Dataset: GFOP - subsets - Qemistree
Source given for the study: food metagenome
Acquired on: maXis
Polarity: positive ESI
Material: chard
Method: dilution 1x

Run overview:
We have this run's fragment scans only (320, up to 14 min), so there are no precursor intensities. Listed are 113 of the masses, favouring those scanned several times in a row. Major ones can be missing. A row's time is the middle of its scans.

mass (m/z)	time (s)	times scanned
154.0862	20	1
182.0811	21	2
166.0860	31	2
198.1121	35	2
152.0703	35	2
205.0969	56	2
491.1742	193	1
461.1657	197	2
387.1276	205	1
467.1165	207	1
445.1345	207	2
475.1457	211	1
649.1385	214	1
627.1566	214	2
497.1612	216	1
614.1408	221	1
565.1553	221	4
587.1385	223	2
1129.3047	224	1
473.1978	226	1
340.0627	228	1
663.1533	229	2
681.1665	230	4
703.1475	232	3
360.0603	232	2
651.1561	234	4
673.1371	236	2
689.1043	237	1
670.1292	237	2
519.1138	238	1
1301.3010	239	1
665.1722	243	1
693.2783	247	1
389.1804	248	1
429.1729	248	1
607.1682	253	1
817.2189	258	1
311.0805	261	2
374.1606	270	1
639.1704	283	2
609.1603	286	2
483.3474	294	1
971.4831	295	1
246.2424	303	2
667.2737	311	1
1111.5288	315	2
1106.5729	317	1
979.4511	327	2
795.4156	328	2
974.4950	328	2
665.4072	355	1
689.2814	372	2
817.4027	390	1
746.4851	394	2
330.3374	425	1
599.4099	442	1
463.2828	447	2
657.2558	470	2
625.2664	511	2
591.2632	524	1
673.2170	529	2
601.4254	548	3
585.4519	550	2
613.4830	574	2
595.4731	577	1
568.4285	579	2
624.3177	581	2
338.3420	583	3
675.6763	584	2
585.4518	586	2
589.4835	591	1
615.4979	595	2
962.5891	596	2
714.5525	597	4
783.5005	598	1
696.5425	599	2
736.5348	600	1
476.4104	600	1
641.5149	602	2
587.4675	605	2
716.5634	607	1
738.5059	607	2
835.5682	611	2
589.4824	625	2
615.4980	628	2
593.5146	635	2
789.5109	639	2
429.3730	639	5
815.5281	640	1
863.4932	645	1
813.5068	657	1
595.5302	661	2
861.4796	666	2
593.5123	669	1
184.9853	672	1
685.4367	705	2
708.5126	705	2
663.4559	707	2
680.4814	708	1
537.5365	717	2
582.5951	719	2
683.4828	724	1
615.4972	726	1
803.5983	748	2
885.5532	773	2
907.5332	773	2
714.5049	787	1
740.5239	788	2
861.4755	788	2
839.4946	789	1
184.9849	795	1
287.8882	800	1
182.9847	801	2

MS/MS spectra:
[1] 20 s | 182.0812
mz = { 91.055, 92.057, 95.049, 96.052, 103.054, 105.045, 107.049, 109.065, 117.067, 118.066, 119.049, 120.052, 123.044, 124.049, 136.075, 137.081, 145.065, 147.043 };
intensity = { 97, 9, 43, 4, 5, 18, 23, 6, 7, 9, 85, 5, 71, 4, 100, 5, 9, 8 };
[M+H]+, C9H11NO3, NC(Cc1ccc(O)cc1)C(=O)O, Tyrosine [level 2] A positional isomer or stereoisomer could give the same spectrum. (Organic acids and derivatives > Carboxylic acids and derivatives)

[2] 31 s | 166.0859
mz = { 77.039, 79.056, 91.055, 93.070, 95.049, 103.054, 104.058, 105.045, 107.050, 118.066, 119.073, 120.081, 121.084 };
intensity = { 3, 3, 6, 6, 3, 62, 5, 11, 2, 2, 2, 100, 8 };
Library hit: Phenylalanine; C9H11NO2; [M+H]+; NC(Cc1ccccc1)C(=O)O. Isomers are not excluded.

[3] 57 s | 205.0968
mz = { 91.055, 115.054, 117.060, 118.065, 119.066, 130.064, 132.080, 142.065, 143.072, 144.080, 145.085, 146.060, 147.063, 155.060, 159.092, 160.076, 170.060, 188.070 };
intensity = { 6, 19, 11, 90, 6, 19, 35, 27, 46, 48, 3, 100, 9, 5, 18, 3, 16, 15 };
Fragments: 146.060 C9H8NO+, 144.080 C10H10N+, 142.065 C10H8N+, 132.080 C9H10N+, 130.064 C9H8N+, 118.065 C8H8N+. [M+H]+, C11H12N2O2, NC(Cc1c[nH]c2ccccc12)C(=O)O, Tryptophan [level 2]. Belongs to Organoheterocyclic compounds / Indoles and derivatives.

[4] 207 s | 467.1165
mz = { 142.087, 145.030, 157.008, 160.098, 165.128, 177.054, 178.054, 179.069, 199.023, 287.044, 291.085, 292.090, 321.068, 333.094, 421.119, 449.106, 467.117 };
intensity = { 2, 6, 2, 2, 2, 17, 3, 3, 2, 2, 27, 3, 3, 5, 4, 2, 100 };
[M+Na]+ of C19H24O12; probably COc1cc(C=CC(=O)OCC(O)COC2OC(C(=O)O)C(O)C(O)C2O)ccc1O or a near isomer. Estimated probability 0.77.
Chance of each structure for C19H24O12 [M+Na]+: COc1cc(C=CC(=O)OCC(O)COC2OC(C(=O)O)C(O)C(O)C2O)ccc1O, p=0.19 | COc1cc(C=CC(=O)OCC(CO)OC2OC(C(=O)O)C(O)C(O)C2O)ccc1O (in silico), p=0.04 | other, p=0.77

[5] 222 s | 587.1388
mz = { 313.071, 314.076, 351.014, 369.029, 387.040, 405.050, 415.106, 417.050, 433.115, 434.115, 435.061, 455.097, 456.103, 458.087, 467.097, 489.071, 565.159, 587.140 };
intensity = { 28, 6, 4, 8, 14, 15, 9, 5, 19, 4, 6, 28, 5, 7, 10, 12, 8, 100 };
[M+Na]+ of C26H28O14; a weak lead is O=c1cc(-c2ccc(O)cc2)oc2c(C3OC(CO)C(O)C(O)C3OC3OC(CO)C(O)C3O)c(O)cc(O)c12 or something close to it. This ion alone may not settle the call. Estimated probability 0.52.

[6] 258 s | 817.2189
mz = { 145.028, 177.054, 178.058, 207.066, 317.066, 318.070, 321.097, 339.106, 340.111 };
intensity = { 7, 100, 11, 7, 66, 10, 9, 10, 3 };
[M+H]+ of C38H40O20; a weak lead is COc1cc(C=CC(=O)OCC2OC(OC3C(Oc4c(-c5ccc(O)c(OC)c5)oc5cc(O)cc(O)c5c4=O)OC(CO)C(O)C3O)C(O)C(O)C2O)ccc1O or something close to it. Estimated probability 0.53. Class: Flavonoids.
Chance of each structure for C38H40O20 [M+H]+: COc1cc(C=CC(=O)OCC2OC(OC3C(Oc4c(-c5ccc(O)c(OC)c5)oc5cc(O)cc(O)c5c4=O)OC(CO)C(O)C3O)C(O)C(O)C2O)ccc1O, p=0.17 | COc1cc(C=CC(=O)OCC2OC(Oc3c(-c4ccc(O)c(OC)c4)oc4cc(O)cc(O)c4c3=O)C(OC3OC(CO)C(O)C(O)C3O)C(O)C2O)ccc1O (in silico), p=0.03 | COc1cc(C=CC(=O)OCC2OC(Oc3c(-c4ccc(O)c(OC)c4)oc4cc(OC5OC(CO)C(O)C(O)C5O)cc(O)c4c3=O)C(O)C(O)C2O)ccc1O (in silico), p=0.03 | other, p=0.77

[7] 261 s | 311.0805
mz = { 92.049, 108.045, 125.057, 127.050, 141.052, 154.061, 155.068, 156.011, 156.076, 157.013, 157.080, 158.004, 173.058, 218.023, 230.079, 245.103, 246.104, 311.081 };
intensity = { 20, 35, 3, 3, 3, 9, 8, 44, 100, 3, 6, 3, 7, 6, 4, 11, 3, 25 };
[M+H]+ of C12H14N4O4S, probably Sulfadimethoxine, COc1cc(NS(=O)(=O)c2ccc(N)cc2)nc(OC)n1. Estimated probability 0.79. Class: Benzene and substituted derivatives.
Chance of each structure for C12H14N4O4S [M+H]+: Sulfadimethoxine, COc1cc(NS(=O)(=O)c2ccc(N)cc2)nc(OC)n1, p=0.79 | sulphamoprine, COc1cc(OC)nc(NS(=O)(=O)c2ccc(N)cc2)n1, p=0.09 | Sulfadoxine, COc1ncnc(NS(=O)(=O)c2ccc(N)cc2)c1OC, p=0.05 | other, p=0.07

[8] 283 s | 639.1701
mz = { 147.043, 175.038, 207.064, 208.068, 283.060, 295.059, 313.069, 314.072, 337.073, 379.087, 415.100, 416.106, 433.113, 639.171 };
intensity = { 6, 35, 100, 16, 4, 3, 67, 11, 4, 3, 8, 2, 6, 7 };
[M+H]+ of C32H30O14; a weak lead is COc1cc(C=CC(=O)OC2C(c3c(O)cc4oc(-c5ccc(O)cc5)cc(=O)c4c3O)OC(CO)C(O)C2O)cc(OC)c1O or something close to it. Estimated probability 0.53. Class: Flavonoids.
Chance of each structure for C32H30O14 [M+H]+: COc1cc(C=CC(=O)OC2C(c3c(O)cc4oc(-c5ccc(O)cc5)cc(=O)c4c3O)OC(CO)C(O)C2O)cc(OC)c1O, p=0.35 | COc1cc(C=CC(=O)Oc2cc3oc(-c4ccc(O)cc4)cc(=O)c3c(O)c2C2OC(CO)C(O)C(O)C2O)cc(OC)c1O, p=0.04 | COc1cc(C=CC(=O)OCC2OC(c3c(O)cc4oc(-c5ccc(O)cc5)cc(=O)c4c3O)C(O)C(O)C2O)cc(OC)c1O (in silico), p=0.03 | other, p=0.58

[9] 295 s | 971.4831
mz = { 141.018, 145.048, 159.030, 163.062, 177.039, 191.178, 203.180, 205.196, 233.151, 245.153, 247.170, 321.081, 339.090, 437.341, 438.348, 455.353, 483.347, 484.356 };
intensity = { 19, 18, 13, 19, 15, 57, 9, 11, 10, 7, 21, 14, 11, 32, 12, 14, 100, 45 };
Assigned ions: 483.347 C31H47O4+, 437.341 C30H45O2+, 247.170 C16H23O2+, 191.178 C14H23+. [M+H]+ of C48H74O20; a weak lead is COC(=O)C1(C)CCC2(C(=O)OC3OC(CO)C(O)C(O)C3O)CCC3(C)C(=CCC4C5(C)CCC(OC6OC(C(=O)O)C(O)C(OC7OCC(O)C(O)C7O)C6O)C(C)(C)C5CCC43C)C2C1 or something close to it. Estimated probability 0.50. Class: Prenol lipids.
Chance of each structure for C48H74O20 [M+H]+: COC(=O)C1(C)CCC2(C(=O)OC3OC(CO)C(O)C(O)C3O)CCC3(C)C(=CCC4C5(C)CCC(OC6OC(C(=O)O)C(O)C(OC7OCC(O)C(O)C7O)C6O)C(C)(C)C5CCC43C)C2C1, p=0.34 | other, p=0.66

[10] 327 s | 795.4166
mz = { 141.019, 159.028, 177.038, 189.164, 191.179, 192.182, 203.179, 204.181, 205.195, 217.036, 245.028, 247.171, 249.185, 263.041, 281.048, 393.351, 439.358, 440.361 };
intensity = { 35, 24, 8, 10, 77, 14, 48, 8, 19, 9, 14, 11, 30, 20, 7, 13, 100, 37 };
[M+H]+ of C41H62O15; a weak lead is Betavulgaroside IV, CC1(C)CCC2(C(=O)O)CCC3(C)C(=CCC4C5(C)CCC(OC6OC(C(=O)O)C(O)C(OC(OCC(=O)O)C(O)C(=O)O)C6O)C(C)(C)C5CCC43C)C2C1 or something close to it. Estimated probability 0.51.

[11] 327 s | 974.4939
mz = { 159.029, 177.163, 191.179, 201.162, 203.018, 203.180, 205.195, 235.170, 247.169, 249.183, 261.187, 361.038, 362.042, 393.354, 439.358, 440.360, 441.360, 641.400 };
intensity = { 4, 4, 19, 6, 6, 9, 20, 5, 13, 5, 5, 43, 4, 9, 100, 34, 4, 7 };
[M+NH4]+ of C47H72O20: Betavulgaroside III, CC1(C)CCC2(C(=O)OC3OC(CO)C(O)C(O)C3O)CCC3(C)C(=CCC4C5(C)CCC(OC6OC(C(=O)O)C(O)C(OC(OCC(=O)O)C(O)C(=O)O)C6O)C(C)(C)C5CCC43C)C2C1, or an isomer much like it. Estimated probability 0.92.
Chance of each structure for C47H72O20 [M+NH4]+: Betavulgaroside III, CC1(C)CCC2(C(=O)OC3OC(CO)C(O)C(O)C3O)CCC3(C)C(=CCC4C5(C)CCC(OC6OC(C(=O)O)C(O)C(OC(OCC(=O)O)C(O)C(=O)O)C6O)C(C)(C)C5CCC43C)C2C1, p=0.45 | other, p=0.55

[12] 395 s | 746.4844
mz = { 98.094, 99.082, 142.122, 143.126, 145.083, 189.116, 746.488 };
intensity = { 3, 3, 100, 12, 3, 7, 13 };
C42H67NO10, seen as [M+H]+. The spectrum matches Spinosyn D, CCC1CCCC(OC2CCC(N(C)C)C(C)O2)C(C)C(=O)C2=CC3C(C=C(C)C4CC(OC5OC(C)C(OC)C(OC)C5OC)CC43)C2CC(=O)O1 (MSI level 2). No standard was run, so an isomer is possible.

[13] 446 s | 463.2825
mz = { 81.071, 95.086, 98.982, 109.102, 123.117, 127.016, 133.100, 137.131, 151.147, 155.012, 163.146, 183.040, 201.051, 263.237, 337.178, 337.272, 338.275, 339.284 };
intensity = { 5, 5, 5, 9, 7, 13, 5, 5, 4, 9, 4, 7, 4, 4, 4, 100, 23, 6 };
Assigned product ions: 337.272 C21H37O3+, 127.016 C2H8O4P+, 123.117 C9H15+, 109.102 C8H13+. [M+H]+ of C23H43O7P; a weak lead is CCCCCC=CCC=CCCCCCCCC(=O)OCC(O)COP(=O)(O)OCC or something close to it. Estimated probability 0.52. Class: Glycerophospholipids.
Chance of each structure for C23H43O7P [M+H]+: CCCCCC=CCC=CCCCCCCCC(=O)OCC(O)COP(=O)(O)OCC, p=0.41 | CCCCCC=CCC=CCCCCCCCC(=O)OC(CO)COP(=O)(O)OCC (in silico), p=0.05 | other, p=0.54

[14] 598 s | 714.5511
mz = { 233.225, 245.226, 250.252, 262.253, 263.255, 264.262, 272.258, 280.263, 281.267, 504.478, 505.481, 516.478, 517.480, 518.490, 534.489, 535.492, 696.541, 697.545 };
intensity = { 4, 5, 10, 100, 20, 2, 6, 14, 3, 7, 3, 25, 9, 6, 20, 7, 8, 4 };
Peaks explained: 516.478 C34H62NO2+, 262.253 C18H32N+. A weak lead: HexCer 34:2;O3, C40H75NO9, [M+H]+. Estimated probability 0.53.

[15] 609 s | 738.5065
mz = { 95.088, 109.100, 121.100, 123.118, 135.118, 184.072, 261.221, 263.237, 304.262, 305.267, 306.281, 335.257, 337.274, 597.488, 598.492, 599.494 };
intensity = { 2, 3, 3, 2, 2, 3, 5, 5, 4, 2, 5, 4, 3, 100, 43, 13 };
PE 36:5, C41H72NO8P, [M+H]+; phosphatidylethanolamine by its class-specific fragments.

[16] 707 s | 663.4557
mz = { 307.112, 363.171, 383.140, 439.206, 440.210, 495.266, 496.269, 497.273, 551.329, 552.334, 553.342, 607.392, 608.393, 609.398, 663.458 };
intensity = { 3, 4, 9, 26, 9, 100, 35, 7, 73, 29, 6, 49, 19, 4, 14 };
Neutral formula C42H63O4P ([M+H]+); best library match Tris(2,4-di-tert-butylphenyl)phosphate, SMILES CC(C)(C)c1ccc(OP(=O)(Oc2ccc(C(C)(C)C)cc2C(C)(C)C)Oc2ccc(C(C)(C)C)cc2C(C)(C)C)c(C(C)(C)C)c1. (Organic phosphoric acids and derivatives)

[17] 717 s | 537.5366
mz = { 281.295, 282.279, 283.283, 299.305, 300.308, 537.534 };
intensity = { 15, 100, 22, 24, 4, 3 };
[M+H]+ of C34H68N2O2; a weak lead is N-[2-(hexadecanoylamino)ethyl]hexadecanamide, CCCCCCCCCCCCCCCC(=O)NCCNC(=O)CCCCCCCCCCCCCCC or something close to it. Estimated probability 0.68. Class: Fatty Acyls.

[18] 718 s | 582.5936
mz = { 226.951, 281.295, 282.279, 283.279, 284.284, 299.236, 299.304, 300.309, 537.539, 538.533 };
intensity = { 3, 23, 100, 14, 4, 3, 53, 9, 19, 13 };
Assigned ions: 299.304 C18H39N2O+, 282.279 C18H36NO+. [M+NH4]+ of C36H72N2O2; probably N-[2-(hexadecanoylamino)ethyl]octadecanamide, CCCCCCCCCCCCCCCCCC(=O)NCCNC(=O)CCCCCCCCCCCCCCC or a near isomer. Estimated probability 0.72.

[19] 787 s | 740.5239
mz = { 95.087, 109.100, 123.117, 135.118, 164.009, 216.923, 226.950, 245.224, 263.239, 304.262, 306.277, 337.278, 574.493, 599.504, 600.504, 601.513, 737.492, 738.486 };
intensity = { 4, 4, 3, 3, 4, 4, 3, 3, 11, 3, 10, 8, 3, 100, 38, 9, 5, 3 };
PE 36:4, C41H74NO8P, [M+H]+; phosphatidylethanolamine by its class-specific fragments. Only the total of carbons and double bonds is known.

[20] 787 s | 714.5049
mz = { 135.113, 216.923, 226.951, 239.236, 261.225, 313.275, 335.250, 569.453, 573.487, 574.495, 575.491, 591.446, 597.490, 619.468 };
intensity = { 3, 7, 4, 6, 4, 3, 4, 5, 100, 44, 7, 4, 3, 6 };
[M+H]+ of PE 34:3, C39H72NO8P (rule-based lipid annotation). Only the total of carbons and double bonds is known.

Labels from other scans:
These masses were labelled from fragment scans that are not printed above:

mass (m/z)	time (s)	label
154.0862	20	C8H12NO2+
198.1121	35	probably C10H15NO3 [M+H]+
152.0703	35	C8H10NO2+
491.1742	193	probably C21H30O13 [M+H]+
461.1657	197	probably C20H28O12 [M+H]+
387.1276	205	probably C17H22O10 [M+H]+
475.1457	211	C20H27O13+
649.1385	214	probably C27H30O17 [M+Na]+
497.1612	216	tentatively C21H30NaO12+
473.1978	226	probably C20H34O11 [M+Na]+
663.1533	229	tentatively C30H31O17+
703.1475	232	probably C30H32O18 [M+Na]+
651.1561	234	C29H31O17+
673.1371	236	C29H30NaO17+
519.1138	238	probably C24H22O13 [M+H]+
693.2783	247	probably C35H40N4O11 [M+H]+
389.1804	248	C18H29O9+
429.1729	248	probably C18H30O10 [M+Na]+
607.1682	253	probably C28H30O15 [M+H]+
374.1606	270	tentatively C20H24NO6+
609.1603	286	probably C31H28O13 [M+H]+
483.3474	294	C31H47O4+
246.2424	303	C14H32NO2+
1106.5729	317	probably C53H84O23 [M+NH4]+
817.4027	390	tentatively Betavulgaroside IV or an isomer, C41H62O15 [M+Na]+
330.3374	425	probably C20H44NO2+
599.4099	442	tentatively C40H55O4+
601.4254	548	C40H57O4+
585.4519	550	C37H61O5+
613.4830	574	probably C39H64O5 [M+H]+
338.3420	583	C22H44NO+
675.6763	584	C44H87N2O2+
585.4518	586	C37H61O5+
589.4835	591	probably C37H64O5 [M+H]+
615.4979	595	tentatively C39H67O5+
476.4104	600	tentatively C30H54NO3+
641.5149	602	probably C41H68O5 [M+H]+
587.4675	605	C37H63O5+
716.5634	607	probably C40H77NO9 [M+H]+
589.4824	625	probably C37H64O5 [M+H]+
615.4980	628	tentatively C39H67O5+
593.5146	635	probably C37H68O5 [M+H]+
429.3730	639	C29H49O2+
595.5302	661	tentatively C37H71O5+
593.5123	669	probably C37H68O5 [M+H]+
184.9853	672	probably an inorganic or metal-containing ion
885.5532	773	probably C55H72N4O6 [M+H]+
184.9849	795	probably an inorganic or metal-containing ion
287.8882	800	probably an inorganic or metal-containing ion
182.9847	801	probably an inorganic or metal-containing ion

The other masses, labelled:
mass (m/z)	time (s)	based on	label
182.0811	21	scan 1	putatively Tyrosine, C9H11NO3 [M+H]+
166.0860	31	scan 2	putatively Phenylalanine, C9H11NO2 [M+H]+
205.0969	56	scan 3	putatively Tryptophan, C11H12N2O2 [M+H]+
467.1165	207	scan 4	likely COc1cc(C=CC(=O)OCC(O)COC2OC(C(=O)O)C(O)C(O)C2O)ccc1O or an isomer, C19H24O12 [M+Na]+
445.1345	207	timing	probably [M+H]+ of the molecule that gives 467.1165 (C19H24O12)
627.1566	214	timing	probably [M+H]+ of the molecule that gives 649.1385 (C27H30O17)
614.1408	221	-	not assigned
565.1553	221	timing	probably [M+H]+ of the molecule that gives 587.1385 (C26H28O14)
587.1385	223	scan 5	tentatively O=c1cc(-c2ccc(O)cc2)oc2c(C3OC(CO)C(O)C(O)C3OC3OC(CO)C(O)C3O)c(O)cc(O)c12 or an isomer, C26H28O14 [M+Na]+
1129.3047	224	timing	probably [2M+H]+ of the molecule that gives 587.1385 (C26H28O14)
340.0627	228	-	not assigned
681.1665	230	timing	probably [M+H]+ of the molecule that gives 703.1475 (C30H32O18)
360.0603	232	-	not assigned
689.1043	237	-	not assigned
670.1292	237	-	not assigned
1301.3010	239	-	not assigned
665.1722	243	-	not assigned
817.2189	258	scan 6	tentatively COc1cc(C=CC(=O)OCC2OC(OC3C(Oc4c(-c5ccc(O)c(OC)c5)oc5cc(O)cc(O)c5c4=O)OC(CO)C(O)C3O)C(O)C(O)C2O)ccc1O or an isomer, C38H40O20 [M+H]+
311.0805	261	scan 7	likely Sulfadimethoxine, C12H14N4O4S [M+H]+, often an added standard
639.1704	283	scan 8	tentatively COc1cc(C=CC(=O)OC2C(c3c(O)cc4oc(-c5ccc(O)cc5)cc(=O)c4c3O)OC(CO)C(O)C2O)cc(OC)c1O or an isomer, C32H30O14 [M+H]+
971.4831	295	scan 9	tentatively COC(=O)C1(C)CCC2(C(=O)OC3OC(CO)C(O)C(O)C3O)CCC3(C)C(=CCC4C5(C)CCC(OC6OC(C(=O)O)C(O)C(OC7OCC(O)C(O)C7O)C6O)C(C)(C)C5CCC43C)C2C1 or an isomer, C48H74O20 [M+H]+
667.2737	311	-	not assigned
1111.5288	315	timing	probably [M+Na]+ of the molecule that gives 1106.5729 (C53H84O23)
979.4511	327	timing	probably [M+Na]+ of the molecule that gives 974.4950 (Betavulgaroside III or an isomer)
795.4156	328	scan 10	tentatively Betavulgaroside IV or an isomer, C41H62O15 [M+H]+
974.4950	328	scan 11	Betavulgaroside III or an isomer, C47H72O20 [M+NH4]+
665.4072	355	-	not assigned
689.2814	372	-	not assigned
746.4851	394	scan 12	putatively Spinosyn D or an isomer, C42H67NO10 [M+H]+
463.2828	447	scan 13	tentatively CCCCCC=CCC=CCCCCCCCC(=O)OCC(O)COP(=O)(O)OCC or an isomer, C23H43O7P [M+H]+
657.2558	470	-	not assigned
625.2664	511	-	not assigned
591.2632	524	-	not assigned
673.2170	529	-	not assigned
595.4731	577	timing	probably [M+H-H2O]+ of the molecule that gives 613.4830 (C39H64O5)
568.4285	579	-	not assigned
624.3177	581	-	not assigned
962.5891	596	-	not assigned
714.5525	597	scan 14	tentatively HexCer 34:2;O3, C40H75NO9 [M+H]+
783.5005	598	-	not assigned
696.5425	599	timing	probably [M+H-H2O]+ of the molecule that gives 714.5525 (tentatively HexCer 34:2;O3)
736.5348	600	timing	probably [M+Na]+ of the molecule that gives 714.5525 (tentatively HexCer 34:2;O3)
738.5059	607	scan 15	PE 36:5, C41H72NO8P [M+H]+
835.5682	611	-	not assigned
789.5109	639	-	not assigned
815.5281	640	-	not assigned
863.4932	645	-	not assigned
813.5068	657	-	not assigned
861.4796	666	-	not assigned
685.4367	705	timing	probably [M+Na]+ of the molecule that gives 663.4559 (putatively Tris(2,4-di-tert-butylphenyl)phosphate), usually a lab contaminant
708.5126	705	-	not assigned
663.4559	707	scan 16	putatively Tris(2,4-di-tert-butylphenyl)phosphate, C42H63O4P [M+H]+, usually a lab contaminant
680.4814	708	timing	probably [M+NH4]+ of the molecule that gives 663.4559 (putatively Tris(2,4-di-tert-butylphenyl)phosphate), usually a lab contaminant
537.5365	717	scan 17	tentatively N-[2-(hexadecanoylamino)ethyl]hexadecanamide or an isomer, C34H68N2O2 [M+H]+, usually a lab contaminant
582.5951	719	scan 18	likely N-[2-(hexadecanoylamino)ethyl]octadecanamide or an isomer, C36H72N2O2 [M+NH4]+, usually a lab contaminant
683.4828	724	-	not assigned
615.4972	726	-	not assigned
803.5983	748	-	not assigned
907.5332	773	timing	probably [M+Na]+ of the molecule that gives 885.5532 (C55H72N4O6)
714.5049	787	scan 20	PE 34:3, C39H72NO8P [M+H]+
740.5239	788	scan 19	PE 36:4, C41H74NO8P [M+H]+
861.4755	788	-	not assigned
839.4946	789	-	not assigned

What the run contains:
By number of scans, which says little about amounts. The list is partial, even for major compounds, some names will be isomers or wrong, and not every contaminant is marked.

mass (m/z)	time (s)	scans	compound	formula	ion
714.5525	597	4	tentatively HexCer 34:2;O3	C40H75NO9	[M+H]+
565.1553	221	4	tentatively O=c1cc(-c2ccc(O)cc2)oc2c(C3OC(CO)C(O)C(O)C3OC3OC(CO)C(O)C3O)c(O)cc(O)c12 or an isomer	C26H28O14	probably [M+H]+
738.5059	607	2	PE 36:5	C41H72NO8P	[M+H]+
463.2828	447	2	tentatively CCCCCC=CCC=CCCCCCCCC(=O)OCC(O)COP(=O)(O)OCC or an isomer	C23H43O7P	[M+H]+
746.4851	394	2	putatively Spinosyn D or an isomer	C42H67NO10	[M+H]+
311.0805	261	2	likely Sulfadimethoxine, often an added standard	C12H14N4O4S	[M+H]+
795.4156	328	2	tentatively Betavulgaroside IV or an isomer	C41H62O15	[M+H]+
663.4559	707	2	putatively Tris(2,4-di-tert-butylphenyl)phosphate, usually a lab contaminant	C42H63O4P	[M+H]+
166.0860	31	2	putatively Phenylalanine	C9H11NO2	[M+H]+
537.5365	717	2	tentatively N-[2-(hexadecanoylamino)ethyl]hexadecanamide or an isomer, usually a lab contaminant	C34H68N2O2	[M+H]+
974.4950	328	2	Betavulgaroside III or an isomer	C47H72O20	[M+NH4]+
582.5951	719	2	likely N-[2-(hexadecanoylamino)ethyl]octadecanamide or an isomer, usually a lab contaminant	C36H72N2O2	[M+NH4]+
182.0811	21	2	putatively Tyrosine	C9H11NO3	[M+H]+
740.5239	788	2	PE 36:4	C41H74NO8P	[M+H]+
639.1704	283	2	tentatively COc1cc(C=CC(=O)OC2C(c3c(O)cc4oc(-c5ccc(O)cc5)cc(=O)c4c3O)OC(CO)C(O)C2O)cc(OC)c1O or an isomer	C32H30O14	[M+H]+
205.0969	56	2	putatively Tryptophan	C11H12N2O2	[M+H]+
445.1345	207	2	likely COc1cc(C=CC(=O)OCC(O)COC2OC(C(=O)O)C(O)C(O)C2O)ccc1O or an isomer	C19H24O12	probably [M+H]+
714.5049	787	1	PE 34:3	C39H72NO8P	[M+H]+
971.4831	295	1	tentatively COC(=O)C1(C)CCC2(C(=O)OC3OC(CO)C(O)C(O)C3O)CCC3(C)C(=CCC4C5(C)CCC(OC6OC(C(=O)O)C(O)C(OC7OCC(O)C(O)C7O)C6O)C(C)(C)C5CCC43C)C2C1 or an isomer	C48H74O20	[M+H]+
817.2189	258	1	tentatively COc1cc(C=CC(=O)OCC2OC(OC3C(Oc4c(-c5ccc(O)c(OC)c5)oc5cc(O)cc(O)c5c4=O)OC(CO)C(O)C3O)C(O)C(O)C2O)ccc1O or an isomer	C38H40O20	[M+H]+